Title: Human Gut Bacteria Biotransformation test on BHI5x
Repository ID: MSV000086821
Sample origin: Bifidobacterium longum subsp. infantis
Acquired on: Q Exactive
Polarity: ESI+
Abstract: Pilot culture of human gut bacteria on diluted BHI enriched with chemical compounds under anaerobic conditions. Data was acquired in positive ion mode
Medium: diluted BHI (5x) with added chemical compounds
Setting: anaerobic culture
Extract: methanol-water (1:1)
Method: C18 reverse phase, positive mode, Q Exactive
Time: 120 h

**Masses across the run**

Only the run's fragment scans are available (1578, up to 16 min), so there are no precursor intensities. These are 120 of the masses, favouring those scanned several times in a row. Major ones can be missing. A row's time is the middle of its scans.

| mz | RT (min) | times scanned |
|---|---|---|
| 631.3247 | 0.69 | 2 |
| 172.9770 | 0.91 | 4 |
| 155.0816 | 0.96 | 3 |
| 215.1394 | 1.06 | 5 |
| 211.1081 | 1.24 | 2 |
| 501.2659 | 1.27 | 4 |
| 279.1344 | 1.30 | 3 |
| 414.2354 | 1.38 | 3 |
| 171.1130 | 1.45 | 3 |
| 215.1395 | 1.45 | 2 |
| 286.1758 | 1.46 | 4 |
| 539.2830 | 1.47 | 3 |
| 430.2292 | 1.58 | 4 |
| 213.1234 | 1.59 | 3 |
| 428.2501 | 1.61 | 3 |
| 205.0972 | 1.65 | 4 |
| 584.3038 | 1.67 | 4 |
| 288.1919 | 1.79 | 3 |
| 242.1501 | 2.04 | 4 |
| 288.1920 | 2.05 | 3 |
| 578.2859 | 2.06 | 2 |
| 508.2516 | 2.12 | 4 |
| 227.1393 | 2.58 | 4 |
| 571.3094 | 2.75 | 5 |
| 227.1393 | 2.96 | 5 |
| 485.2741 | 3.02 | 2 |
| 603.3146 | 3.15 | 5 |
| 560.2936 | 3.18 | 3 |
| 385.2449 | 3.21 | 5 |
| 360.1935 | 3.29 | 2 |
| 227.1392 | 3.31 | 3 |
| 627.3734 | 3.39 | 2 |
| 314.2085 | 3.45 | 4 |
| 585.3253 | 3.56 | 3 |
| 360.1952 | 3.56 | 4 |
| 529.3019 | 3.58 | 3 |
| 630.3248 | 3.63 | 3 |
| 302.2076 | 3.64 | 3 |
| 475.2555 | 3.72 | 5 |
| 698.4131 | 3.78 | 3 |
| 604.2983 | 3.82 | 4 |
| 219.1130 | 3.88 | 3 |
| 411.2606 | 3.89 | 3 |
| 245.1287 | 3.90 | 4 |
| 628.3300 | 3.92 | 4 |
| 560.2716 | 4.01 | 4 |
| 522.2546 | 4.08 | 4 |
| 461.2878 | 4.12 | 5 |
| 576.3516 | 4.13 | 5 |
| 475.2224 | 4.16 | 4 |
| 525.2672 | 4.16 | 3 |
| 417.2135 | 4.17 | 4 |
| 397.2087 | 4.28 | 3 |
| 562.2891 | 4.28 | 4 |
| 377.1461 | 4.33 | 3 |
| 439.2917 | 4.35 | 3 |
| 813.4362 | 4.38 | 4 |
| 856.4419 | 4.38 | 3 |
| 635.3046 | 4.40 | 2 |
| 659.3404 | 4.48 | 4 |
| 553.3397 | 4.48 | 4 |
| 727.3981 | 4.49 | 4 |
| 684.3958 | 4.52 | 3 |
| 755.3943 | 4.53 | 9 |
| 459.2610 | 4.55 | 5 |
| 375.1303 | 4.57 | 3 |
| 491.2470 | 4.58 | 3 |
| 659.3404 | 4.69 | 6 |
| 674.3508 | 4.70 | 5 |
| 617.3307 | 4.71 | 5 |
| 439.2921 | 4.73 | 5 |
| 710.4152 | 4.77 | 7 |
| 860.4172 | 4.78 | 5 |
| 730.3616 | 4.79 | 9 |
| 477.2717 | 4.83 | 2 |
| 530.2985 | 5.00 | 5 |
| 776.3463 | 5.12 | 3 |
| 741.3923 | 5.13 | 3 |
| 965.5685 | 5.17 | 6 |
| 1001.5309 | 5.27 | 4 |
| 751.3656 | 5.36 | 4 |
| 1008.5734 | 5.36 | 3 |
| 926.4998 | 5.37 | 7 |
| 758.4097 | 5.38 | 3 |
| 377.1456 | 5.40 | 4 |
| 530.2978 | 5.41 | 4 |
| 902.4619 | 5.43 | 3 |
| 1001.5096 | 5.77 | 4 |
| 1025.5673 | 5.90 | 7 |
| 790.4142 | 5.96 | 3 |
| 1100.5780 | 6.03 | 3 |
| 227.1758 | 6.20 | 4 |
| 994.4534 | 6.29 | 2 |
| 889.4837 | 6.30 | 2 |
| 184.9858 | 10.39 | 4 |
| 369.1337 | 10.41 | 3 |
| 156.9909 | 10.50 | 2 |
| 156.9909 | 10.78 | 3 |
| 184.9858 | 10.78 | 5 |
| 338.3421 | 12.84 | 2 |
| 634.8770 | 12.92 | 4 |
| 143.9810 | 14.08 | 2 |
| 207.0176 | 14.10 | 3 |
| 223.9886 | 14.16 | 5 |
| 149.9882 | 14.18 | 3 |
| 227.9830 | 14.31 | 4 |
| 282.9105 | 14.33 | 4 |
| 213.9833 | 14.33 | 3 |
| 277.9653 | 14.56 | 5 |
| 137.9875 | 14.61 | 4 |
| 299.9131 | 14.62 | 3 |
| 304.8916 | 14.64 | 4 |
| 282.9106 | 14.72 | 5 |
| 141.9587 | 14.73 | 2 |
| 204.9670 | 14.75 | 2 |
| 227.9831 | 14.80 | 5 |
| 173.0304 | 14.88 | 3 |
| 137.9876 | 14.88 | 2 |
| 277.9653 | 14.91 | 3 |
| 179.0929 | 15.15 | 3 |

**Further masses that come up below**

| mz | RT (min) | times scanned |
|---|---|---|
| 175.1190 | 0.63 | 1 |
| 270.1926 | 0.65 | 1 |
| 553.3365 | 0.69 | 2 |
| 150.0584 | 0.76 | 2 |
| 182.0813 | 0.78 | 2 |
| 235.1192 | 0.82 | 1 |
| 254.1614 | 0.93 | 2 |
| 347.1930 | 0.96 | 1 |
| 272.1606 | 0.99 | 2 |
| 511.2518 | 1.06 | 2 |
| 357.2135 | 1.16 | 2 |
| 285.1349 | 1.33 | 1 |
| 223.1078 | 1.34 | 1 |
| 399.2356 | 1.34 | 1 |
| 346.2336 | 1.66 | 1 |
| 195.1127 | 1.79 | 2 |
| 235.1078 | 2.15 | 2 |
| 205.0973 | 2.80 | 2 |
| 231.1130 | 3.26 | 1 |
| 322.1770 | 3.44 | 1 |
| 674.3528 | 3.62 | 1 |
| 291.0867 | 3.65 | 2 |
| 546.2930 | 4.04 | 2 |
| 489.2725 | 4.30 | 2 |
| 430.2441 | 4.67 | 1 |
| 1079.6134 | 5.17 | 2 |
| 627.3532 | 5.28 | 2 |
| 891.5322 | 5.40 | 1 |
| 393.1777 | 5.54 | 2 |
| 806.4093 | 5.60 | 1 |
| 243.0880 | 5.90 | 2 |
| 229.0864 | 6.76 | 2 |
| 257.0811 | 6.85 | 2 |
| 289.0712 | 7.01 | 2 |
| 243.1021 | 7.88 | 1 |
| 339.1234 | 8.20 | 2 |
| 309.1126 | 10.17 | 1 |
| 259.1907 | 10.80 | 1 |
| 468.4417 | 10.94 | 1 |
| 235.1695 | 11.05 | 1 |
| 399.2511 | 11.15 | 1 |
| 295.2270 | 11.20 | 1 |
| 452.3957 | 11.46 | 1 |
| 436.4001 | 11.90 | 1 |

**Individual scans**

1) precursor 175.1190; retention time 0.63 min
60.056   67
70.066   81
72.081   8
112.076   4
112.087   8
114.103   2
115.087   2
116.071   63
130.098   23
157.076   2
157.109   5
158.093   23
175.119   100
Putatively Arginine (C6H14N4O2, [M+H]+): N=C(N)NCCCC(N)C(=O)O. Class: Organic acids and derivatives > Carboxylic acids and derivatives.
Peak formulas, by exact mass: 175.119 C6H15N4O2+ precursor; 158.093 C6H12N3O2+ (NH3 lost); 157.109 C6H13N4O+ (H2O lost); 130.098 C5H12N3O+ (CH3NO lost); 116.071 C5H10NO2+ (*CCCC(N)C(=O)O); 115.087 C5H11N2O+ (CH4N2O lost); 114.103 C5H12N3+ (CH3NO2 lost); 112.087 C5H10N3+ (CH5NO2 lost); 72.081 C4H10N+; 70.066 C4H8N+

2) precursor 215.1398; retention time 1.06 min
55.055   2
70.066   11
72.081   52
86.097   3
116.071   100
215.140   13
[M+H]+ of Valylproline (C10H18N2O3); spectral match. CC(C)C(N)C(=O)N1CCCC1C(=O)O. Class: Organic acids and derivatives / Carboxylic acids and derivatives.
Peak formulas, by exact mass: 215.140 C10H19N2O3+ precursor; 116.071 C5H10NO2+ (*N1CCCC1C(=O)O); 86.097 C5H12N+; 72.081 C4H10N+ valine immonium; 70.066 C4H8N+ pyrrolinium (proline/pyrrolidine immonium); 55.055 C4H7+

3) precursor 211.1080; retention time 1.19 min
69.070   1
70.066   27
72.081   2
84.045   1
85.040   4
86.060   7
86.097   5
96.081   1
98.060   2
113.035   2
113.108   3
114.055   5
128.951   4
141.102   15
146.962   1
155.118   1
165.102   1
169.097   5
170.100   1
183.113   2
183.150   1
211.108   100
Tentatively Cyclic-Pro-hyp, O=C1C2CC(O)CN2C(=O)C2CCCN12 or a related isomer (C10H14N2O3, [M+H]+). Confidence 0.69. Class: Carboxylic acids and derivatives.
Peak formulas, by exact mass: 211.108 C10H15N2O3+ precursor; 183.113 C9H15N2O2+ (CO lost); 169.097 C8H13N2O2+ (C2H2O lost); 141.102 C7H13N2O+ (C3H2O2 lost); 114.055 C5H8NO2+ (C5H7NO lost); 113.108 C6H13N2+ (C4H2O3 lost); 113.035 C4H5N2O2+ (C6H10O lost); 98.060 C5H8NO+; 86.097 C5H12N+; 86.060 C4H8NO+; 85.040 C3H5N2O+; 84.045 C4H6NO+; 72.081 C4H10N+; 70.066 C4H8N+

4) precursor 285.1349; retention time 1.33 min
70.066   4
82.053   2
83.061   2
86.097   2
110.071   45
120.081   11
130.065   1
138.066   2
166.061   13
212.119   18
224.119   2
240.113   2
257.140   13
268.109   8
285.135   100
[M+H]+ of C15H16N4O2; probably CYCLO(-HIS-PHE), O=C1NC(Cc2cnc[nH]2)C(=O)NC1Cc1ccccc1 or a near isomer. Confidence 0.71. Class: Carboxylic acids and derivatives.
Peak formulas, by exact mass: 285.135 C15H17N4O2+ precursor; 268.109 C15H14N3O2+ (NH3 lost); 257.140 C14H17N4O+ (CO lost); 240.113 C14H14N3O+ (CH3NO lost); 212.119 C13H14N3+ (C2H3NO2 lost); 166.061 C7H8N3O2+; 120.081 C8H10N+; 110.071 C5H8N3+; 86.097 C5H12N+; 83.061 C4H7N2+; 70.066 C4H8N+

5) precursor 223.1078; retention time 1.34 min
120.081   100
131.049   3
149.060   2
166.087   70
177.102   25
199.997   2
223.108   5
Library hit: Glycyl-L-phenylalanine; C11H14N2O3; [M+H]+; NCC(=O)NC(Cc1ccccc1)C(=O)O. Belongs to Organic acids and derivatives > Carboxylic acids and derivatives.
Peak formulas, by exact mass: 223.108 C11H15N2O3+ precursor; 177.102 C10H13N2O+ (CH2O2 lost); 166.087 C9H12NO2+ (*NC(Cc1ccccc1)C(=O)O); 149.060 C9H9O2+ (*C(Cc1ccccc1)C(=O)O); 131.049 C9H7O+ (C2H8N2O2 lost); 120.081 C8H10N+ phenylalanine immonium

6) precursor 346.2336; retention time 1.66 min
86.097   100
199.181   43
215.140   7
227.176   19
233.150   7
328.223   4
Tentatively Leu-Leu-Thr, CC(C)CC(N)C(=O)NC(CC(C)C)C(=O)NC(C(=O)O)C(C)O or a related isomer (C16H31N3O5, [M+H]+). Confidence 0.50. Class: Polypeptides.
Peak formulas, by exact mass: 233.150 C10H21N2O4+; 227.176 C12H23N2O2+; 215.140 C10H19N2O3+; 199.181 C11H23N2O+; 86.097 C5H12N+

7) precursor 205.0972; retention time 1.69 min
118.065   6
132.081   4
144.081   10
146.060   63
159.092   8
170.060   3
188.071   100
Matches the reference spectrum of Tryptophan. Formula C11H12N2O2, ion [M+H]+, structure c1(CC(N)C(=O)O)c[nH]c2ccccc12. Ambiguous: O=C(O)CNCc1c[nH]c2ccccc12 fits too. Compound class: Indoles and derivatives.
Peak formulas, by exact mass: 188.071 C11H10NO2+ (NH3 lost); 170.060 C11H8NO+ (H2O + NH3 lost); 159.092 C10H11N2+ (CH2O2 lost); 146.060 C9H8NO+ (C2H5NO lost); 144.081 C10H10N+ (CH3NO2 lost); 132.081 C9H10N+ (C2H3NO2 lost); 118.065 C8H8N+ (C3H5NO2 lost)

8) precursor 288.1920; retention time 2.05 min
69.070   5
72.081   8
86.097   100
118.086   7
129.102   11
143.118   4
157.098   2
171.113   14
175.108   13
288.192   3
Tentatively Ile-Gly-Val, CCC(C)C(N)C(=O)NCC(=O)NC(C(=O)O)C(C)C or a related isomer (C13H25N3O4, [M+H]+). Confidence 0.57. Class: Polypeptides.
Peak formulas, by exact mass: 288.192 C13H26N3O4+ precursor; 175.108 C7H15N2O3+; 171.113 C8H15N2O2+; 143.118 C7H15N2O+; 129.102 C6H13N2O+; 118.086 C5H12NO2+; 86.097 C5H12N+; 72.081 C4H10N+; 69.070 C5H9+

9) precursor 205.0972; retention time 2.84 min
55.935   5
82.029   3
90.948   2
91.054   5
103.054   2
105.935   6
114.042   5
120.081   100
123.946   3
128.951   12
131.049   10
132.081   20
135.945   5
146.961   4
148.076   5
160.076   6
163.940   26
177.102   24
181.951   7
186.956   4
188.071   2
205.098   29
Tentatively O=C1CNC(=O)C(Cc2ccccc2)N1 or a related isomer (C11H12N2O2, [M+H]+). Confidence 0.55. Class: Carboxylic acids and derivatives.
Peak formulas, by exact mass: 205.098 C11H13N2O2+ precursor; 177.102 C10H13N2O+ (CO lost); 160.076 C10H10NO+ (CH3NO lost); 148.076 C9H10NO+ (C2H3NO lost); 132.081 C9H10N+ (C2H3NO2 lost); 131.049 C9H7O+ (C2H6N2O lost); 120.081 C8H10N+ (C3H3NO2 lost); 91.054 C7H7+

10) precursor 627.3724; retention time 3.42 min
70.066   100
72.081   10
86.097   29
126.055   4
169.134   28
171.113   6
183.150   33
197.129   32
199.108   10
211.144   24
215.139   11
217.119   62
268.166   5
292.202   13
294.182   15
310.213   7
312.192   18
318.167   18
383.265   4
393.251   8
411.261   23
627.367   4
Tentatively CCC(C)C(NC(=O)C1CCCN1C(=O)C(N)C(C)C)C(=O)NC(C(=O)N1CCCC1C(=O)NC(C(=O)O)C(C)O)C(C)O or a related isomer (C29H50N6O9, [M+H]+). Confidence 0.52. Class: Polypeptides.
Peak formulas, by exact mass: 627.367 C29H51N6O9+ precursor; 411.261 C20H35N4O5+; 318.167 C13H24N3O6+; 312.192 C15H26N3O4+; 310.213 C16H28N3O3+; 294.182 C15H24N3O3+; 292.202 C16H26N3O2+; 268.166 C13H22N3O3+; 217.119 C9H17N2O4+; 215.139 C10H19N2O3+; 211.144 C11H19N2O2+; 199.108 C9H15N2O3+; 197.129 C10H17N2O2+; 183.150 C10H19N2O+; 171.113 C8H15N2O2+; 169.134 C9H17N2O+; 86.097 C5H12N+; 72.081 C4H10N+; 70.066 C4H8N+
Chance of each structure for C29H50N6O9 [M+H]+: CCC(C)C(NC(=O)C1CCCN1C(=O)C(N)C(C)C)C(=O)NC(C(=O)N1CCCC1C(=O)NC(C(=O)O)C(C)O)C(C)O 12%; CC(C)CC(NC(=O)C1CCCN1C(=O)C(N)C(C)C)C(=O)NC(C(=O)N1CCCC1C(=O)NC(C(=O)O)C(C)O)C(C)O (in silico) 3%; other 85%

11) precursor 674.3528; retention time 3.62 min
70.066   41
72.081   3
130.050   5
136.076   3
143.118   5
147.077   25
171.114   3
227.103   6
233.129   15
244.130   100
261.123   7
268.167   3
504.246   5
Tentatively CC(N)C(=O)NC(C(=O)N1CCCC1C(=O)NC(Cc1ccc(O)cc1)C(=O)N1CCCC1C(=O)NC(CCC(N)=O)C(=O)O)C(C)C or a related isomer (C32H47N7O9, [M+H]+). Confidence 0.52. Class: Carboxylic acids and derivatives.
Peak formulas, by exact mass: 504.246 C24H34N5O7+; 261.123 C14H17N2O3+; 244.130 C10H18N3O4+; 233.129 C13H17N2O2+; 227.103 C10H15N2O4+; 147.077 C5H11N2O3+; 143.118 C7H15N2O+; 130.050 C5H8NO3+; 70.066 C4H8N+
Chance of each structure for C32H47N7O9 [M+H]+: CC(N)C(=O)NC(C(=O)N1CCCC1C(=O)NC(Cc1ccc(O)cc1)C(=O)N1CCCC1C(=O)NC(CCC(N)=O)C(=O)O)C(C)C 47%; other 53%

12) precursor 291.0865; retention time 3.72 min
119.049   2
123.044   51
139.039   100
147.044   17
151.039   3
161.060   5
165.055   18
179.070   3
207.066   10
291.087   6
Level 2: epicatechin | C15H14O6 | [M+H]+ | c12cc(O)cc(O)c1CC(O)C(c1ccc(O)c(O)c1)O2 Alternative with the same formula: 3`,4,4`,5,7-Pentahydroxyflavan (Oc1cc(O)c2c(c1)OC(c1ccc(O)c(O)c1)CC2O). (Phenylpropanoids and polyketides / Flavonoids).
Peak formulas, by exact mass: 291.087 C15H15O6+ precursor; 207.066 C11H11O4+ (C4H4O2 lost); 179.070 C10H11O3+; 165.055 C9H9O3+; 161.060 C10H9O2+; 151.039 C8H7O3+; 147.044 C9H7O2+; 139.039 C7H7O3+; 123.044 C7H7O2+; 119.049 C8H7O+

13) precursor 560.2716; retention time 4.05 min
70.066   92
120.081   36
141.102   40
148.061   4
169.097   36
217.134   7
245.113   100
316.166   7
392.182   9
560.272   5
[M+H]+ of C27H37N5O8; probably CC(N)C(=O)N1CCCC1C(=O)NC(Cc1ccccc1)C(=O)N1CCCC1C(=O)NC(CCC(=O)O)C(=O)O or a near isomer. Confidence 0.77. Class: Polypeptides.
Peak formulas, by exact mass: 560.272 C27H38N5O8+ precursor; 392.182 C19H26N3O6+; 316.166 C17H22N3O3+; 245.113 C10H17N2O5+; 217.134 C13H17N2O+; 169.097 C8H13N2O2+; 141.102 C7H13N2O+; 120.081 C8H10N+; 70.066 C4H8N+

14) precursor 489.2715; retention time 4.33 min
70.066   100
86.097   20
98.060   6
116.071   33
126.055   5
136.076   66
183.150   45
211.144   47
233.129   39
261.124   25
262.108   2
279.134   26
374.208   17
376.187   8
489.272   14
Tentatively CC(C)CC(N)C(=O)N1CCCC1C(=O)NC(Cc1ccc(O)cc1)C(=O)N1CCCC1C(=O)O or a related isomer (C25H36N4O6, [M+H]+). Confidence 0.67. Class: Polypeptides.
Peak formulas, by exact mass: 489.272 C25H37N4O6+ precursor; 376.187 C19H26N3O5+; 374.208 C20H28N3O4+; 279.134 C14H19N2O4+; 261.124 C14H17N2O3+; 233.129 C13H17N2O2+; 211.144 C11H19N2O2+; 183.150 C10H19N2O+; 136.076 C8H10NO+; 126.055 C6H8NO2+; 116.071 C5H10NO2+; 98.060 C5H8NO+; 86.097 C5H12N+; 70.066 C4H8N+

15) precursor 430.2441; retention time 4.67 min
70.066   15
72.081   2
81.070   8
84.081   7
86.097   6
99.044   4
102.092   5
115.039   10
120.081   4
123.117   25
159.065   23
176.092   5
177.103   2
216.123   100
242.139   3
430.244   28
[M+H]+ of C21H35NO8, probably COC(=O)CCC(=O)OCCN1C(C)(C)CC(OC(=O)CCC(=O)OC)CC1(C)C. Confidence 0.76. Class: Carboxylic acids and derivatives.
Peak formulas, by exact mass: 430.244 C21H36NO8+ precursor; 216.123 C10H18NO4+; 176.092 C7H14NO4+; 159.065 C7H11O4+ (*CCOC(=O)CCC(=O)OC); 123.117 C9H15+; 120.081 C8H10N+; 115.039 C5H7O3+ (*C(=O)CCC(=O)OC); 102.092 C5H12NO+; 99.044 C5H7O2+; 86.097 C5H12N+; 84.081 C5H10N+ tetrahydropyridinium (piperidine type); 81.070 C6H9+; 70.066 C4H8N+
Chance of each structure for C21H35NO8 [M+H]+: COC(=O)CCC(=O)OCCN1C(C)(C)CC(OC(=O)CCC(=O)OC)CC1(C)C 76%; other 24%

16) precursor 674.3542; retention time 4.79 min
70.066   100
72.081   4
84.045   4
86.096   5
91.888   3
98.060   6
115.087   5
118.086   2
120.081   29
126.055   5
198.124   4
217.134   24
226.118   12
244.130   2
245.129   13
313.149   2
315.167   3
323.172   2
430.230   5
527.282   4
Tentatively CC(C)C(NC(=O)C(CO)NC(=O)C(CCC(N)=O)NC(=O)C1CCCN1C(=O)C1CCCN1C(=O)C(N)Cc1ccccc1)C(=O)O or a related isomer (C32H47N7O9, [M+H]+). Confidence 0.70. Class: Polypeptides.
Peak formulas, by exact mass: 430.230 C18H32N5O7+; 245.129 C14H17N2O2+; 226.118 C10H16N3O3+; 217.134 C13H17N2O+; 126.055 C6H8NO2+; 120.081 C8H10N+; 115.087 C5H11N2O+; 98.060 C5H8NO+; 86.096 C5H12N+; 70.066 C4H8N+

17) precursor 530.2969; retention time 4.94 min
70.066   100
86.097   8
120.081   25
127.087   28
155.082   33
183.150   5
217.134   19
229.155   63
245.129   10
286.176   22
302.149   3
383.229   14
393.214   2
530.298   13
Tentatively CCC(C)C(NC(=O)C1CCCN1C(=O)CNC(=O)C1CCCN1C(=O)C(N)Cc1ccccc1)C(=O)O or a related isomer (C27H39N5O6, [M+H]+). Confidence 0.53. Class: Polypeptides.
Peak formulas, by exact mass: 530.298 C27H40N5O6+ precursor; 383.229 C18H31N4O5+; 286.176 C13H24N3O4+; 245.129 C14H17N2O2+; 229.155 C11H21N2O3+; 217.134 C13H17N2O+; 183.150 C10H19N2O+; 155.082 C7H11N2O2+; 127.087 C6H11N2O+; 120.081 C8H10N+; 86.097 C5H12N+; 70.066 C4H8N+
Chance of each structure for C27H39N5O6 [M+H]+: CCC(C)C(NC(=O)C1CCCN1C(=O)CNC(=O)C1CCCN1C(=O)C(N)Cc1ccccc1)C(=O)O 40%; CC(C)CC(NC(=O)C1CCCN1C(=O)CNC(=O)C1CCCN1C(=O)C(N)Cc1ccccc1)C(=O)O (in silico) 4%; other 56%

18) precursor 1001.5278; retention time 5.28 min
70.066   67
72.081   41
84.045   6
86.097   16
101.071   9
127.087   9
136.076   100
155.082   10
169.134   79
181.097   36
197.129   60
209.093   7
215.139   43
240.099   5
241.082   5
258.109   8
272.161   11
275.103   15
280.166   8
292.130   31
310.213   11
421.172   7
[M+H]+ of C47H72N10O14; probably CC(C)CC(NC(=O)C(NC(=O)C1CCCN1C(=O)C(CCC(=O)O)NC(=O)C(CCC(N)=O)NC(=O)C(N)Cc1ccc(O)cc1)C(C)C)C(=O)NCC(=O)N1CCCC1C(=O)NC(C(=O)O)C(C)C or a near isomer. Confidence 0.74. Class: Carboxylic acids and derivatives.
Peak formulas, by exact mass: 310.213 C16H28N3O3+; 292.130 C14H18N3O4+; 280.166 C14H22N3O3+; 275.103 C14H15N2O4+; 258.109 C10H16N3O5+; 241.082 C10H13N2O5+; 215.139 C10H19N2O3+; 209.093 C10H13N2O3+; 197.129 C10H17N2O2+; 181.097 C9H13N2O2+; 169.134 C9H17N2O+; 155.082 C7H11N2O2+; 136.076 C8H10NO+; 127.087 C6H11N2O+; 101.071 C4H9N2O+; 86.097 C5H12N+; 84.045 C4H6NO+; 72.081 C4H10N+; 70.066 C4H8N+

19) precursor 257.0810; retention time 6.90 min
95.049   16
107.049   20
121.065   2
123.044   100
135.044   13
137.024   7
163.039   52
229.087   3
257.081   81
[M+H]+ of Dihydrodaidzein (C15H12O4); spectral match. O=C1c2ccc(O)cc2OCC1c1ccc(O)cc1. (Phenylpropanoids and polyketides / Isoflavonoids).
Peak formulas, by exact mass: 257.081 C15H13O4+ precursor; 229.087 C14H13O3+ (CO lost); 163.039 C9H7O3+ (*C1COc2cc(O)ccc2C1=O); 137.024 C7H5O3+; 135.044 C8H7O2+; 123.044 C7H7O2+; 121.065 C8H9O+; 107.049 C7H7O+; 95.049 C6H7O+ (*c1ccc(O)cc1)

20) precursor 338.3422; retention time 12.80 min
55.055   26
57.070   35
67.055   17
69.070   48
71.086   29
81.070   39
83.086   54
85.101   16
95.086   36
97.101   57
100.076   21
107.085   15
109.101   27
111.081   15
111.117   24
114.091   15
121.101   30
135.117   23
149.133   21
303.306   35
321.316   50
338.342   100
C22H43NO, seen as [M+H]+: FA 22:1 amide. (fatty acid amide).
Peak formulas, by exact mass: 338.342 C22H44NO+ precursor; 321.316 C22H41O+ (NH3 lost); 303.306 C22H39+ (H2O + NH3 lost); 149.133 C11H17+; 135.117 C10H15+; 121.101 C9H13+; 114.091 C6H12NO+; 111.117 C8H15+; 111.081 C7H11O+; 109.101 C8H13+; 107.085 C8H11+; 100.076 C5H10NO+; 97.101 C7H13+; 95.086 C7H11+; 85.101 C6H13+; 83.086 C6H11+; 81.070 C6H9+; 71.086 C5H11+; 69.070 C5H9+; 67.055 C5H7+; 57.070 C4H9+; 55.055 C4H7+

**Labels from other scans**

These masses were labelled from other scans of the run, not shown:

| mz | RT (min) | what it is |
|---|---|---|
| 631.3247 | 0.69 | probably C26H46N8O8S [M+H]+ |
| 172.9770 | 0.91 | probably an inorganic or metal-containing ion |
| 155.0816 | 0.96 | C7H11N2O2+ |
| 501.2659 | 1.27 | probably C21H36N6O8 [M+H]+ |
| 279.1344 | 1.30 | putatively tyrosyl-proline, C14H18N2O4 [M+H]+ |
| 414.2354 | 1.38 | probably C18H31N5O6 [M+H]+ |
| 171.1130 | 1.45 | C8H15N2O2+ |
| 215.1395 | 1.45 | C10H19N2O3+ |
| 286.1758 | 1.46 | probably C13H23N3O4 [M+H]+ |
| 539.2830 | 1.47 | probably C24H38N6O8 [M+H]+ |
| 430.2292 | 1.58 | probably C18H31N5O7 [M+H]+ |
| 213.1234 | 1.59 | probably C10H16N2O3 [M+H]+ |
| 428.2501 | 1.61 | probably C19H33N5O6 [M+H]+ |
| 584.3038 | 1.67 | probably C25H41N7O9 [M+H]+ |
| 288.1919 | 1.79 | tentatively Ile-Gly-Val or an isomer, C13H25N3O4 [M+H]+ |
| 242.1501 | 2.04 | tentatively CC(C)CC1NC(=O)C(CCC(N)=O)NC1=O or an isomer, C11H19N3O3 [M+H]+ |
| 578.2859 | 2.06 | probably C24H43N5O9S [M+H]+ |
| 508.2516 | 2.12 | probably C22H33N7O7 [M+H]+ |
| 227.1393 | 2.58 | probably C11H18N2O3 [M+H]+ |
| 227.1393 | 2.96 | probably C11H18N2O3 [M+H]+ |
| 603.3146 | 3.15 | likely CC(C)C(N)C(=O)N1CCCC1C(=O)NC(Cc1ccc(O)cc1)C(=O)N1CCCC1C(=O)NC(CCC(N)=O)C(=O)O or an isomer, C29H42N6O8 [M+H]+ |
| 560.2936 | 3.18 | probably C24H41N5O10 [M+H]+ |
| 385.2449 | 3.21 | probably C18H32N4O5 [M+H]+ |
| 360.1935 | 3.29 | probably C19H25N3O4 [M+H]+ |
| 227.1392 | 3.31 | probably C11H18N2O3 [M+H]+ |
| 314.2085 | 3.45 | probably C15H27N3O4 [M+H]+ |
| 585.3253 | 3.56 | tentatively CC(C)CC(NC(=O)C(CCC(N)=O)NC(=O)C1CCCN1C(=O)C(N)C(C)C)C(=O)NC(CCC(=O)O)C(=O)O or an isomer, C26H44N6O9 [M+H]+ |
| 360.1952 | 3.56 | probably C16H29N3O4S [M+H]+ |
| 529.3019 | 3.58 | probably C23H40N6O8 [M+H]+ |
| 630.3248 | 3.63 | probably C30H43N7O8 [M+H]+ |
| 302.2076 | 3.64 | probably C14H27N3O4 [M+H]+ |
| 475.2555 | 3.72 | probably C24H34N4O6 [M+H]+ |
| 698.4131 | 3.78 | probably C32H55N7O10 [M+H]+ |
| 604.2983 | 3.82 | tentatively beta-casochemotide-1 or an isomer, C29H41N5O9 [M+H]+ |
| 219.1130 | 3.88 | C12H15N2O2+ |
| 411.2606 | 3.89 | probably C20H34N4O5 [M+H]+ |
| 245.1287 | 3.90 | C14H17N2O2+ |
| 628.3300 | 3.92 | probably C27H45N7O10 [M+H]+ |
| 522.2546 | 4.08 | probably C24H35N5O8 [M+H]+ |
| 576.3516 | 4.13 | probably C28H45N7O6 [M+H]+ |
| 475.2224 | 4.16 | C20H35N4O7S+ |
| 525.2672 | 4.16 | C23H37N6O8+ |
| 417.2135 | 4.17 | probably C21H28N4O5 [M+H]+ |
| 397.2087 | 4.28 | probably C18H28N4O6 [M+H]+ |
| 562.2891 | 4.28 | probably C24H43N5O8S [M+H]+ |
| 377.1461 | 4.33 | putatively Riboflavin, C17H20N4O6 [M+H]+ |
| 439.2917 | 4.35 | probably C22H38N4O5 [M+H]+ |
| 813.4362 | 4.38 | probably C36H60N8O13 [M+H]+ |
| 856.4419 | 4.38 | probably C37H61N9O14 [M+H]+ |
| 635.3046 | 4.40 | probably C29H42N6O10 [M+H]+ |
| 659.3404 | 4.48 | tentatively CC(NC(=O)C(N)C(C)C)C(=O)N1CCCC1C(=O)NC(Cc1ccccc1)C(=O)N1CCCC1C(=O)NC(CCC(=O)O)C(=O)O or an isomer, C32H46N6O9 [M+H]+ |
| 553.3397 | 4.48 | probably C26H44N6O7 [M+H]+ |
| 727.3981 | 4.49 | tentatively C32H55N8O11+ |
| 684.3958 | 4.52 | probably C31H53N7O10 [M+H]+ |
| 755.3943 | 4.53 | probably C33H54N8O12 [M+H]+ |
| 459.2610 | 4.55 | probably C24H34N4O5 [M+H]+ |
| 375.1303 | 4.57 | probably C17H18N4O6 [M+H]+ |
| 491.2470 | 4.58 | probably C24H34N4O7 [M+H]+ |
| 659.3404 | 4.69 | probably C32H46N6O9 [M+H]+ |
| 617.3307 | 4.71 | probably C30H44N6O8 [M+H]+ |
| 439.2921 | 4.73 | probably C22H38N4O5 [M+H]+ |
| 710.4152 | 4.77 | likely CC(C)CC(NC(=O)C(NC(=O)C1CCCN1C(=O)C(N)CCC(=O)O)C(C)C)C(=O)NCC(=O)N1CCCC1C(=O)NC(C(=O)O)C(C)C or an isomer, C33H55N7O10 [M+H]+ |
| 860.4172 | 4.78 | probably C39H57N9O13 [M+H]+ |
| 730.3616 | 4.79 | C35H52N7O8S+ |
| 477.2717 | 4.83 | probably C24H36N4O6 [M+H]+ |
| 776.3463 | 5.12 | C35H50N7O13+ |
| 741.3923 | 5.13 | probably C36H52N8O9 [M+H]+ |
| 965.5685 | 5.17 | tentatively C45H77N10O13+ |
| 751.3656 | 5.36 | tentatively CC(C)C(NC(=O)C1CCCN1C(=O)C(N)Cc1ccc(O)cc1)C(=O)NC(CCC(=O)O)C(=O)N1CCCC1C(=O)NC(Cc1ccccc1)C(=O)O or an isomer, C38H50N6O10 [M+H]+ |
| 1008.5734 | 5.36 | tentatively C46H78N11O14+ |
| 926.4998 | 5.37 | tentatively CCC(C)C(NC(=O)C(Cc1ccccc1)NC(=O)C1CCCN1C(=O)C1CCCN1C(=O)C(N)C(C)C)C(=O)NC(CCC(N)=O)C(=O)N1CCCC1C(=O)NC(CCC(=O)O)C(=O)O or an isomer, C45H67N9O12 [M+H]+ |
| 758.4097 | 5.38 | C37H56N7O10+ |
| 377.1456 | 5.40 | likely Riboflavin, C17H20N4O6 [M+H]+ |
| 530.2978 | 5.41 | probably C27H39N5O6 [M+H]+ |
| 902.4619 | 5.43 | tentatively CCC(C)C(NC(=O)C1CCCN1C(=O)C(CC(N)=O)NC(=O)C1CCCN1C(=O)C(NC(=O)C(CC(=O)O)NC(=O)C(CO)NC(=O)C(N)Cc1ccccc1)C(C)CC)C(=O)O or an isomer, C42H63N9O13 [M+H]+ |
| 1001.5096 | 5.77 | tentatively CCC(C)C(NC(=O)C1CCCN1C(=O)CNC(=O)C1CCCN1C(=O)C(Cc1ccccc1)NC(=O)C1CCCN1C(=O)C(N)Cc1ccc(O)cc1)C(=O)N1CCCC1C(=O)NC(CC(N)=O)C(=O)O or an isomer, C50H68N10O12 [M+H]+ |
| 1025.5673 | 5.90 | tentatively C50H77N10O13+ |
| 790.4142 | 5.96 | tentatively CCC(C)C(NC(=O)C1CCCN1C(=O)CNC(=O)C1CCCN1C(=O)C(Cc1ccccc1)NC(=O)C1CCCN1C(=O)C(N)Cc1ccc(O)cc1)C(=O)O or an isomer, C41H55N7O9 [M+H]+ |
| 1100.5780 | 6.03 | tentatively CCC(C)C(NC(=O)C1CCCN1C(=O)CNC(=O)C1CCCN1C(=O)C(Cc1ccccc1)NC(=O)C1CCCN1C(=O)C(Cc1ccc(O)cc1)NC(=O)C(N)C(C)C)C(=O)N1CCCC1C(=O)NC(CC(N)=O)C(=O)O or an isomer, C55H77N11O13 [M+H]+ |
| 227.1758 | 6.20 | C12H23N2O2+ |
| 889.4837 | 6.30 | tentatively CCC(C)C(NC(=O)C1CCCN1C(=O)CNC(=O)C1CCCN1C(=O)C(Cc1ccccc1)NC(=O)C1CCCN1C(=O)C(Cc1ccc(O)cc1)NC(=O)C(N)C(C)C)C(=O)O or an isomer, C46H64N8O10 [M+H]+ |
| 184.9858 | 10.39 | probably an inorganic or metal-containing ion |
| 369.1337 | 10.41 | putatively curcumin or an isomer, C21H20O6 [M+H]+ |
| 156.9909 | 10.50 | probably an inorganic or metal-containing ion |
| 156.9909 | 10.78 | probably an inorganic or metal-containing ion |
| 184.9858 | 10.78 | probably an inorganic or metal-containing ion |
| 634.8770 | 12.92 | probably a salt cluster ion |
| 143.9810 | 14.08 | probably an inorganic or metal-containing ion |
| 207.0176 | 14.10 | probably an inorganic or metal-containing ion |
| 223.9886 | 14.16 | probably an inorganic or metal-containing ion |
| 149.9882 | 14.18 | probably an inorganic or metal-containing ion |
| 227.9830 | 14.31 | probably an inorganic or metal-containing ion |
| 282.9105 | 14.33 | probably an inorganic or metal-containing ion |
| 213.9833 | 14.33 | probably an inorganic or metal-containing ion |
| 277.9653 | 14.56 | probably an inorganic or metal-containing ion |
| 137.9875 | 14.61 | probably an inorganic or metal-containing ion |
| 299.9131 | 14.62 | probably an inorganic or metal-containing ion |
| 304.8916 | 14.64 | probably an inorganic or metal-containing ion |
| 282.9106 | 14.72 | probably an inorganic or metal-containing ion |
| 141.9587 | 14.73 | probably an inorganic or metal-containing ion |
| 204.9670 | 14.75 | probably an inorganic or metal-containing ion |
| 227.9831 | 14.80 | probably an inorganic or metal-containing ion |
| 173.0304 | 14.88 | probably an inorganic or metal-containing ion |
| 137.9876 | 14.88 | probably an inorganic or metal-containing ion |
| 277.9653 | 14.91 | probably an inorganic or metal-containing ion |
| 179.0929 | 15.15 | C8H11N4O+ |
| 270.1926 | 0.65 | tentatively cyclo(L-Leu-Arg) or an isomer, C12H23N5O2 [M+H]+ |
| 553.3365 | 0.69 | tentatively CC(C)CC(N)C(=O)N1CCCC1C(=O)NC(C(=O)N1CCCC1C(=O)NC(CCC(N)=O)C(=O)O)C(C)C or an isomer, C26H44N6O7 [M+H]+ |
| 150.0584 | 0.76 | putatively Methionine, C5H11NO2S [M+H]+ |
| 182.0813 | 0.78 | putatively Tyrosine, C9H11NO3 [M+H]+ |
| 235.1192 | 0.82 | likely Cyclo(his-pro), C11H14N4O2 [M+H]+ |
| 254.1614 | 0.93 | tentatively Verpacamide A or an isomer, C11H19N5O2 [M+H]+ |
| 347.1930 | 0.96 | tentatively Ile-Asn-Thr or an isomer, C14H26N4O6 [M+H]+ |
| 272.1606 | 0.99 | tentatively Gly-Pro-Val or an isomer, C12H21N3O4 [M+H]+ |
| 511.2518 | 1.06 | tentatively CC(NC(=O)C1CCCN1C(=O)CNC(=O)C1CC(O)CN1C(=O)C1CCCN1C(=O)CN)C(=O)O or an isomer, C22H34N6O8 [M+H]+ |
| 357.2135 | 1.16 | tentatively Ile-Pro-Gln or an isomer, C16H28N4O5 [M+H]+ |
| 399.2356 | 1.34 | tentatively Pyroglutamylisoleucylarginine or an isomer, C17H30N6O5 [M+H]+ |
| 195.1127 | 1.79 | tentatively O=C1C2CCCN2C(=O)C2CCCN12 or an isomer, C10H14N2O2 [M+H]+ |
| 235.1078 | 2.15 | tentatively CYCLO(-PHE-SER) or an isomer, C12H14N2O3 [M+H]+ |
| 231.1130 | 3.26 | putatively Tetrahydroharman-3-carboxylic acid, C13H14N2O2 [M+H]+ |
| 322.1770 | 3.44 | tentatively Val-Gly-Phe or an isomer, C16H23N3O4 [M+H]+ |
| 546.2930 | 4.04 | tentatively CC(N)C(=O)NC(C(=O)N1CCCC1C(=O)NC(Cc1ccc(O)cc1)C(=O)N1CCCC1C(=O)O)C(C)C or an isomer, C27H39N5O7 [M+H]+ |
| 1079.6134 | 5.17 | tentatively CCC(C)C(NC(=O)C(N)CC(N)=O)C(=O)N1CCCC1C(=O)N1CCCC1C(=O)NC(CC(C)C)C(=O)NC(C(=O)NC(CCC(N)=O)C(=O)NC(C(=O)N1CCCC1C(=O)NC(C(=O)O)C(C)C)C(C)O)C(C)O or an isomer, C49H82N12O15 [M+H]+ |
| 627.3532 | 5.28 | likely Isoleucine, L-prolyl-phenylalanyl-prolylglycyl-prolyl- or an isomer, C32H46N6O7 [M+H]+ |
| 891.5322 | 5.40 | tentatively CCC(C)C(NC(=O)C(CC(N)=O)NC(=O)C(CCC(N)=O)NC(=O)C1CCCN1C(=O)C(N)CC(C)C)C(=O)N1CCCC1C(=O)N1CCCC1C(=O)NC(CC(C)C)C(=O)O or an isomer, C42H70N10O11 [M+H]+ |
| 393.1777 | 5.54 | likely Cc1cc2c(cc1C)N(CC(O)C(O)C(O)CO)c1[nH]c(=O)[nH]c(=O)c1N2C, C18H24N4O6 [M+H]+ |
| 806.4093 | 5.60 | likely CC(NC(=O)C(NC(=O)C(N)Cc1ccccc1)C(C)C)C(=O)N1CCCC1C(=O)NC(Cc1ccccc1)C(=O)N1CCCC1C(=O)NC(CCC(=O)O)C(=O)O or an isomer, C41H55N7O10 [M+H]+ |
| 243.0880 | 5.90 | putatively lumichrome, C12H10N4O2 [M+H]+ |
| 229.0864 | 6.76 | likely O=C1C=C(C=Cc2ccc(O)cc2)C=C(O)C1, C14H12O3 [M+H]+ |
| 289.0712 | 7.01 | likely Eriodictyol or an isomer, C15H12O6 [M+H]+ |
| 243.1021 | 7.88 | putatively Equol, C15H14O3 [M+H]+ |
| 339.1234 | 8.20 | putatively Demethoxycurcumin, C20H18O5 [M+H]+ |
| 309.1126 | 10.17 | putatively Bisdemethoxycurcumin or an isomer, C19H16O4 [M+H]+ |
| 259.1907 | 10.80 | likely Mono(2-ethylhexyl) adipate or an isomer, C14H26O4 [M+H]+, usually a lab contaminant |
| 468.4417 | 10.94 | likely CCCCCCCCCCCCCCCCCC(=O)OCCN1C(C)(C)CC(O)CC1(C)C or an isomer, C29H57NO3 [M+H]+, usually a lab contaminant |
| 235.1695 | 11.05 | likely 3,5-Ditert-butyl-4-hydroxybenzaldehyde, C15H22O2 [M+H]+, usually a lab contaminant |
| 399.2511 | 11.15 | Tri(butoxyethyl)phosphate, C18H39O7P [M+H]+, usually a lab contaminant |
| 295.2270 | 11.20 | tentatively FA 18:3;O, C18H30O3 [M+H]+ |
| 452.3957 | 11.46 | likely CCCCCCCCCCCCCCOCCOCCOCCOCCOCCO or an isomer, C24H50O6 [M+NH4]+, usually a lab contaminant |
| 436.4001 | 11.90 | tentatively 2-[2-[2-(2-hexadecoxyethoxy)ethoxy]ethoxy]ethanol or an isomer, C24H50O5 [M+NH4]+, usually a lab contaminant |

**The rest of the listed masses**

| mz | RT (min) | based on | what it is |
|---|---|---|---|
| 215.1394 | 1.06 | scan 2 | putatively Valylproline, C10H18N2O3 [M+H]+ |
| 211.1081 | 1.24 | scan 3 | tentatively Cyclic-Pro-hyp or an isomer, C10H14N2O3 [M+H]+ |
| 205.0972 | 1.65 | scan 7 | putatively Tryptophan or an isomer, C11H12N2O2 [M+H]+ |
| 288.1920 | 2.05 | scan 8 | tentatively Ile-Gly-Val or an isomer, C13H25N3O4 [M+H]+ |
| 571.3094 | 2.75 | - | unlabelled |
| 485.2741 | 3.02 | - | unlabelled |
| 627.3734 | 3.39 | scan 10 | tentatively CCC(C)C(NC(=O)C1CCCN1C(=O)C(N)C(C)C)C(=O)NC(C(=O)N1CCCC1C(=O)NC(C(=O)O)C(C)O)C(C)O or an isomer, C29H50N6O9 [M+H]+ |
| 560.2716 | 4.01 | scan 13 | likely CC(N)C(=O)N1CCCC1C(=O)NC(Cc1ccccc1)C(=O)N1CCCC1C(=O)NC(CCC(=O)O)C(=O)O or an isomer, C27H37N5O8 [M+H]+ |
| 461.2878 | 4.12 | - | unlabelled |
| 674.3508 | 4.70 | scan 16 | tentatively CC(C)C(NC(=O)C(CO)NC(=O)C(CCC(N)=O)NC(=O)C1CCCN1C(=O)C1CCCN1C(=O)C(N)Cc1ccccc1)C(=O)O or an isomer, C32H47N7O9 [M+H]+ |
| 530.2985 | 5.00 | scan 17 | tentatively CCC(C)C(NC(=O)C1CCCN1C(=O)CNC(=O)C1CCCN1C(=O)C(N)Cc1ccccc1)C(=O)O or an isomer, C27H39N5O6 [M+H]+ |
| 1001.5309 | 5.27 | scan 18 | likely CC(C)CC(NC(=O)C(NC(=O)C1CCCN1C(=O)C(CCC(=O)O)NC(=O)C(CCC(N)=O)NC(=O)C(N)Cc1ccc(O)cc1)C(C)C)C(=O)NCC(=O)N1CCCC1C(=O)NC(C(=O)O)C(C)C or an isomer, C47H72N10O14 [M+H]+ |
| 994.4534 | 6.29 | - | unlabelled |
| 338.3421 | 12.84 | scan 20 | putatively FA 22:1 amide, C22H43NO [M+H]+, usually a lab contaminant |
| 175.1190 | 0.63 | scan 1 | putatively Arginine, C6H14N4O2 [M+H]+ |
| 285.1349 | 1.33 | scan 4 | likely CYCLO(-HIS-PHE) or an isomer, C15H16N4O2 [M+H]+ |
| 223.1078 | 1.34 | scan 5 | putatively Glycyl-L-phenylalanine, C11H14N2O3 [M+H]+ |
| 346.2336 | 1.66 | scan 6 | tentatively Leu-Leu-Thr or an isomer, C16H31N3O5 [M+H]+ |
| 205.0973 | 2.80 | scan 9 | tentatively O=C1CNC(=O)C(Cc2ccccc2)N1 or an isomer, C11H12N2O2 [M+H]+ |
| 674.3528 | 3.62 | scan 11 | tentatively CC(N)C(=O)NC(C(=O)N1CCCC1C(=O)NC(Cc1ccc(O)cc1)C(=O)N1CCCC1C(=O)NC(CCC(N)=O)C(=O)O)C(C)C or an isomer, C32H47N7O9 [M+H]+ |
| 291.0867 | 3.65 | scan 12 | putatively epicatechin or an isomer, C15H14O6 [M+H]+ |
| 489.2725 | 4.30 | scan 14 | tentatively CC(C)CC(N)C(=O)N1CCCC1C(=O)NC(Cc1ccc(O)cc1)C(=O)N1CCCC1C(=O)O or an isomer, C25H36N4O6 [M+H]+ |
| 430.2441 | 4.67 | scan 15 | likely COC(=O)CCC(=O)OCCN1C(C)(C)CC(OC(=O)CCC(=O)OC)CC1(C)C, C21H35NO8 [M+H]+, usually a lab contaminant |
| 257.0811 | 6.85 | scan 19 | putatively Dihydrodaidzein, C15H12O4 [M+H]+ |

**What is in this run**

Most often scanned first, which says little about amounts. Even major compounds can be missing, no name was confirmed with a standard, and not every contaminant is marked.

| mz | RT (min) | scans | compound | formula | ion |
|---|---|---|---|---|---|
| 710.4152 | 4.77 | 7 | likely CC(C)CC(NC(=O)C(NC(=O)C1CCCN1C(=O)C(N)CCC(=O)O)C(C)C)C(=O)NCC(=O)N1CCCC1C(=O)NC(C(=O)O)C(C)C or an isomer | C33H55N7O10 | [M+H]+ |
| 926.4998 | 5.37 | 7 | tentatively CCC(C)C(NC(=O)C(Cc1ccccc1)NC(=O)C1CCCN1C(=O)C1CCCN1C(=O)C(N)C(C)C)C(=O)NC(CCC(N)=O)C(=O)N1CCCC1C(=O)NC(CCC(=O)O)C(=O)O or an isomer | C45H67N9O12 | [M+H]+ |
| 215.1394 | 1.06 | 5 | putatively Valylproline | C10H18N2O3 | [M+H]+ |
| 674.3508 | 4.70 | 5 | tentatively CC(C)C(NC(=O)C(CO)NC(=O)C(CCC(N)=O)NC(=O)C1CCCN1C(=O)C1CCCN1C(=O)C(N)Cc1ccccc1)C(=O)O or an isomer | C32H47N7O9 | [M+H]+ |
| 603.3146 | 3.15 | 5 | likely CC(C)C(N)C(=O)N1CCCC1C(=O)NC(Cc1ccc(O)cc1)C(=O)N1CCCC1C(=O)NC(CCC(N)=O)C(=O)O or an isomer | C29H42N6O8 | [M+H]+ |
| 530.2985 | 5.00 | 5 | tentatively CCC(C)C(NC(=O)C1CCCN1C(=O)CNC(=O)C1CCCN1C(=O)C(N)Cc1ccccc1)C(=O)O or an isomer | C27H39N5O6 | [M+H]+ |
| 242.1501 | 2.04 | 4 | tentatively CC(C)CC1NC(=O)C(CCC(N)=O)NC1=O or an isomer | C11H19N3O3 | [M+H]+ |
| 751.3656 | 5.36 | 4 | tentatively CC(C)C(NC(=O)C1CCCN1C(=O)C(N)Cc1ccc(O)cc1)C(=O)NC(CCC(=O)O)C(=O)N1CCCC1C(=O)NC(Cc1ccccc1)C(=O)O or an isomer | C38H50N6O10 | [M+H]+ |
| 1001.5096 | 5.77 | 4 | tentatively CCC(C)C(NC(=O)C1CCCN1C(=O)CNC(=O)C1CCCN1C(=O)C(Cc1ccccc1)NC(=O)C1CCCN1C(=O)C(N)Cc1ccc(O)cc1)C(=O)N1CCCC1C(=O)NC(CC(N)=O)C(=O)O or an isomer | C50H68N10O12 | [M+H]+ |
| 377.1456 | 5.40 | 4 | likely Riboflavin | C17H20N4O6 | [M+H]+ |
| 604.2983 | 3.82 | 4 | tentatively beta-casochemotide-1 or an isomer | C29H41N5O9 | [M+H]+ |
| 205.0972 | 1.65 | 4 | putatively Tryptophan or an isomer | C11H12N2O2 | [M+H]+ |
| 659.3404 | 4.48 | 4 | tentatively CC(NC(=O)C(N)C(C)C)C(=O)N1CCCC1C(=O)NC(Cc1ccccc1)C(=O)N1CCCC1C(=O)NC(CCC(=O)O)C(=O)O or an isomer | C32H46N6O9 | [M+H]+ |
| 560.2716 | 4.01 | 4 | likely CC(N)C(=O)N1CCCC1C(=O)NC(Cc1ccccc1)C(=O)N1CCCC1C(=O)NC(CCC(=O)O)C(=O)O or an isomer | C27H37N5O8 | [M+H]+ |
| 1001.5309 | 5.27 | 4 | likely CC(C)CC(NC(=O)C(NC(=O)C1CCCN1C(=O)C(CCC(=O)O)NC(=O)C(CCC(N)=O)NC(=O)C(N)Cc1ccc(O)cc1)C(C)C)C(=O)NCC(=O)N1CCCC1C(=O)NC(C(=O)O)C(C)C or an isomer | C47H72N10O14 | [M+H]+ |
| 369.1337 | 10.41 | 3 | putatively curcumin or an isomer | C21H20O6 | [M+H]+ |
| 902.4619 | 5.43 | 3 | tentatively CCC(C)C(NC(=O)C1CCCN1C(=O)C(CC(N)=O)NC(=O)C1CCCN1C(=O)C(NC(=O)C(CC(=O)O)NC(=O)C(CO)NC(=O)C(N)Cc1ccccc1)C(C)CC)C(=O)O or an isomer | C42H63N9O13 | [M+H]+ |
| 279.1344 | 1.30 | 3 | putatively tyrosyl-proline | C14H18N2O4 | [M+H]+ |
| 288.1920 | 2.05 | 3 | tentatively Ile-Gly-Val or an isomer | C13H25N3O4 | [M+H]+ |
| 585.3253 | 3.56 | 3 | tentatively CC(C)CC(NC(=O)C(CCC(N)=O)NC(=O)C1CCCN1C(=O)C(N)C(C)C)C(=O)NC(CCC(=O)O)C(=O)O or an isomer | C26H44N6O9 | [M+H]+ |
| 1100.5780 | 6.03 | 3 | tentatively CCC(C)C(NC(=O)C1CCCN1C(=O)CNC(=O)C1CCCN1C(=O)C(Cc1ccccc1)NC(=O)C1CCCN1C(=O)C(Cc1ccc(O)cc1)NC(=O)C(N)C(C)C)C(=O)N1CCCC1C(=O)NC(CC(N)=O)C(=O)O or an isomer | C55H77N11O13 | [M+H]+ |
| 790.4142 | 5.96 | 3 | tentatively CCC(C)C(NC(=O)C1CCCN1C(=O)CNC(=O)C1CCCN1C(=O)C(Cc1ccccc1)NC(=O)C1CCCN1C(=O)C(N)Cc1ccc(O)cc1)C(=O)O or an isomer | C41H55N7O9 | [M+H]+ |
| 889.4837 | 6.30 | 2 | tentatively CCC(C)C(NC(=O)C1CCCN1C(=O)CNC(=O)C1CCCN1C(=O)C(Cc1ccccc1)NC(=O)C1CCCN1C(=O)C(Cc1ccc(O)cc1)NC(=O)C(N)C(C)C)C(=O)O or an isomer | C46H64N8O10 | [M+H]+ |
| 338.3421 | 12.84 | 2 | putatively FA 22:1 amide, usually a lab contaminant | C22H43NO | [M+H]+ |
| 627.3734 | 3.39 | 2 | tentatively CCC(C)C(NC(=O)C1CCCN1C(=O)C(N)C(C)C)C(=O)NC(C(=O)N1CCCC1C(=O)NC(C(=O)O)C(C)O)C(C)O or an isomer | C29H50N6O9 | [M+H]+ |
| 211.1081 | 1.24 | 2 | tentatively Cyclic-Pro-hyp or an isomer | C10H14N2O3 | [M+H]+ |
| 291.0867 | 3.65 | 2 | putatively epicatechin or an isomer | C15H14O6 | [M+H]+ |
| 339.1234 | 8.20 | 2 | putatively Demethoxycurcumin | C20H18O5 | [M+H]+ |
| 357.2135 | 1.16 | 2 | tentatively Ile-Pro-Gln or an isomer | C16H28N4O5 | [M+H]+ |
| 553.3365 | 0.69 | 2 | tentatively CC(C)CC(N)C(=O)N1CCCC1C(=O)NC(C(=O)N1CCCC1C(=O)NC(CCC(N)=O)C(=O)O)C(C)C or an isomer | C26H44N6O7 | [M+H]+ |
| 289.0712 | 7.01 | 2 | likely Eriodictyol or an isomer | C15H12O6 | [M+H]+ |
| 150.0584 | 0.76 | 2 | putatively Methionine | C5H11NO2S | [M+H]+ |
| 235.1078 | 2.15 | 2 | tentatively CYCLO(-PHE-SER) or an isomer | C12H14N2O3 | [M+H]+ |
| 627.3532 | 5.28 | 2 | likely Isoleucine, L-prolyl-phenylalanyl-prolylglycyl-prolyl- or an isomer | C32H46N6O7 | [M+H]+ |
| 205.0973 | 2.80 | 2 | tentatively O=C1CNC(=O)C(Cc2ccccc2)N1 or an isomer | C11H12N2O2 | [M+H]+ |
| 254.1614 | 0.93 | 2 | tentatively Verpacamide A or an isomer | C11H19N5O2 | [M+H]+ |
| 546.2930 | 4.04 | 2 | tentatively CC(N)C(=O)NC(C(=O)N1CCCC1C(=O)NC(Cc1ccc(O)cc1)C(=O)N1CCCC1C(=O)O)C(C)C or an isomer | C27H39N5O7 | [M+H]+ |
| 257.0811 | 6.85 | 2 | putatively Dihydrodaidzein | C15H12O4 | [M+H]+ |
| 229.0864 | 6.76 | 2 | likely O=C1C=C(C=Cc2ccc(O)cc2)C=C(O)C1 | C14H12O3 | [M+H]+ |
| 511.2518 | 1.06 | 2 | tentatively CC(NC(=O)C1CCCN1C(=O)CNC(=O)C1CC(O)CN1C(=O)C1CCCN1C(=O)CN)C(=O)O or an isomer | C22H34N6O8 | [M+H]+ |
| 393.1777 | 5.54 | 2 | likely Cc1cc2c(cc1C)N(CC(O)C(O)C(O)CO)c1[nH]c(=O)[nH]c(=O)c1N2C | C18H24N4O6 | [M+H]+ |
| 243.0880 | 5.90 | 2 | putatively lumichrome | C12H10N4O2 | [M+H]+ |
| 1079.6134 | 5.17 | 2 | tentatively CCC(C)C(NC(=O)C(N)CC(N)=O)C(=O)N1CCCC1C(=O)N1CCCC1C(=O)NC(CC(C)C)C(=O)NC(C(=O)NC(CCC(N)=O)C(=O)NC(C(=O)N1CCCC1C(=O)NC(C(=O)O)C(C)C)C(C)O)C(C)O or an isomer | C49H82N12O15 | [M+H]+ |
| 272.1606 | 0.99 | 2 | tentatively Gly-Pro-Val or an isomer | C12H21N3O4 | [M+H]+ |
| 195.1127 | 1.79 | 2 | tentatively O=C1C2CCCN2C(=O)C2CCCN12 or an isomer | C10H14N2O2 | [M+H]+ |
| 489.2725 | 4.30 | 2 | tentatively CC(C)CC(N)C(=O)N1CCCC1C(=O)NC(Cc1ccc(O)cc1)C(=O)N1CCCC1C(=O)O or an isomer | C25H36N4O6 | [M+H]+ |
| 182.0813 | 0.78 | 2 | putatively Tyrosine | C9H11NO3 | [M+H]+ |
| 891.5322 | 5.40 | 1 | tentatively CCC(C)C(NC(=O)C(CC(N)=O)NC(=O)C(CCC(N)=O)NC(=O)C1CCCN1C(=O)C(N)CC(C)C)C(=O)N1CCCC1C(=O)N1CCCC1C(=O)NC(CC(C)C)C(=O)O or an isomer | C42H70N10O11 | [M+H]+ |
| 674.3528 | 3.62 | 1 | tentatively CC(N)C(=O)NC(C(=O)N1CCCC1C(=O)NC(Cc1ccc(O)cc1)C(=O)N1CCCC1C(=O)NC(CCC(N)=O)C(=O)O)C(C)C or an isomer | C32H47N7O9 | [M+H]+ |
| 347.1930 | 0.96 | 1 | tentatively Ile-Asn-Thr or an isomer | C14H26N4O6 | [M+H]+ |
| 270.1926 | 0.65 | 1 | tentatively cyclo(L-Leu-Arg) or an isomer | C12H23N5O2 | [M+H]+ |
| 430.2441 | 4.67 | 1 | likely COC(=O)CCC(=O)OCCN1C(C)(C)CC(OC(=O)CCC(=O)OC)CC1(C)C, usually a lab contaminant | C21H35NO8 | [M+H]+ |
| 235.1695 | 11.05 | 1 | likely 3,5-Ditert-butyl-4-hydroxybenzaldehyde, usually a lab contaminant | C15H22O2 | [M+H]+ |
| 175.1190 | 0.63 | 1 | putatively Arginine | C6H14N4O2 | [M+H]+ |
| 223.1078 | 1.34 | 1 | putatively Glycyl-L-phenylalanine | C11H14N2O3 | [M+H]+ |
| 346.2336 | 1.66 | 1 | tentatively Leu-Leu-Thr or an isomer | C16H31N3O5 | [M+H]+ |
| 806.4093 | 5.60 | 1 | likely CC(NC(=O)C(NC(=O)C(N)Cc1ccccc1)C(C)C)C(=O)N1CCCC1C(=O)NC(Cc1ccccc1)C(=O)N1CCCC1C(=O)NC(CCC(=O)O)C(=O)O or an isomer | C41H55N7O10 | [M+H]+ |
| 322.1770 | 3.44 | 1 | tentatively Val-Gly-Phe or an isomer | C16H23N3O4 | [M+H]+ |
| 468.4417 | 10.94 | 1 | likely CCCCCCCCCCCCCCCCCC(=O)OCCN1C(C)(C)CC(O)CC1(C)C or an isomer, usually a lab contaminant | C29H57NO3 | [M+H]+ |
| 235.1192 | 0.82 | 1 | likely Cyclo(his-pro) | C11H14N4O2 | [M+H]+ |
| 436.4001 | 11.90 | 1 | tentatively 2-[2-[2-(2-hexadecoxyethoxy)ethoxy]ethoxy]ethanol or an isomer, usually a lab contaminant | C24H50O5 | [M+NH4]+ |
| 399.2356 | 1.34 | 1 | tentatively Pyroglutamylisoleucylarginine or an isomer | C17H30N6O5 | [M+H]+ |
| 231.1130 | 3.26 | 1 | putatively Tetrahydroharman-3-carboxylic acid | C13H14N2O2 | [M+H]+ |
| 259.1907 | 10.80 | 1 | likely Mono(2-ethylhexyl) adipate or an isomer, usually a lab contaminant | C14H26O4 | [M+H]+ |
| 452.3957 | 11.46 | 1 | likely CCCCCCCCCCCCCCOCCOCCOCCOCCOCCO or an isomer, usually a lab contaminant | C24H50O6 | [M+NH4]+ |
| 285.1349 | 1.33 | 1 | likely CYCLO(-HIS-PHE) or an isomer | C15H16N4O2 | [M+H]+ |
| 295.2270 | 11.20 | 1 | tentatively FA 18:3;O | C18H30O3 | [M+H]+ |
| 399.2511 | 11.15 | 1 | Tri(butoxyethyl)phosphate, usually a lab contaminant | C18H39O7P | [M+H]+ |
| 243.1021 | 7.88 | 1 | putatively Equol | C15H14O3 | [M+H]+ |
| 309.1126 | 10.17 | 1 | putatively Bisdemethoxycurcumin or an isomer | C19H16O4 | [M+H]+ |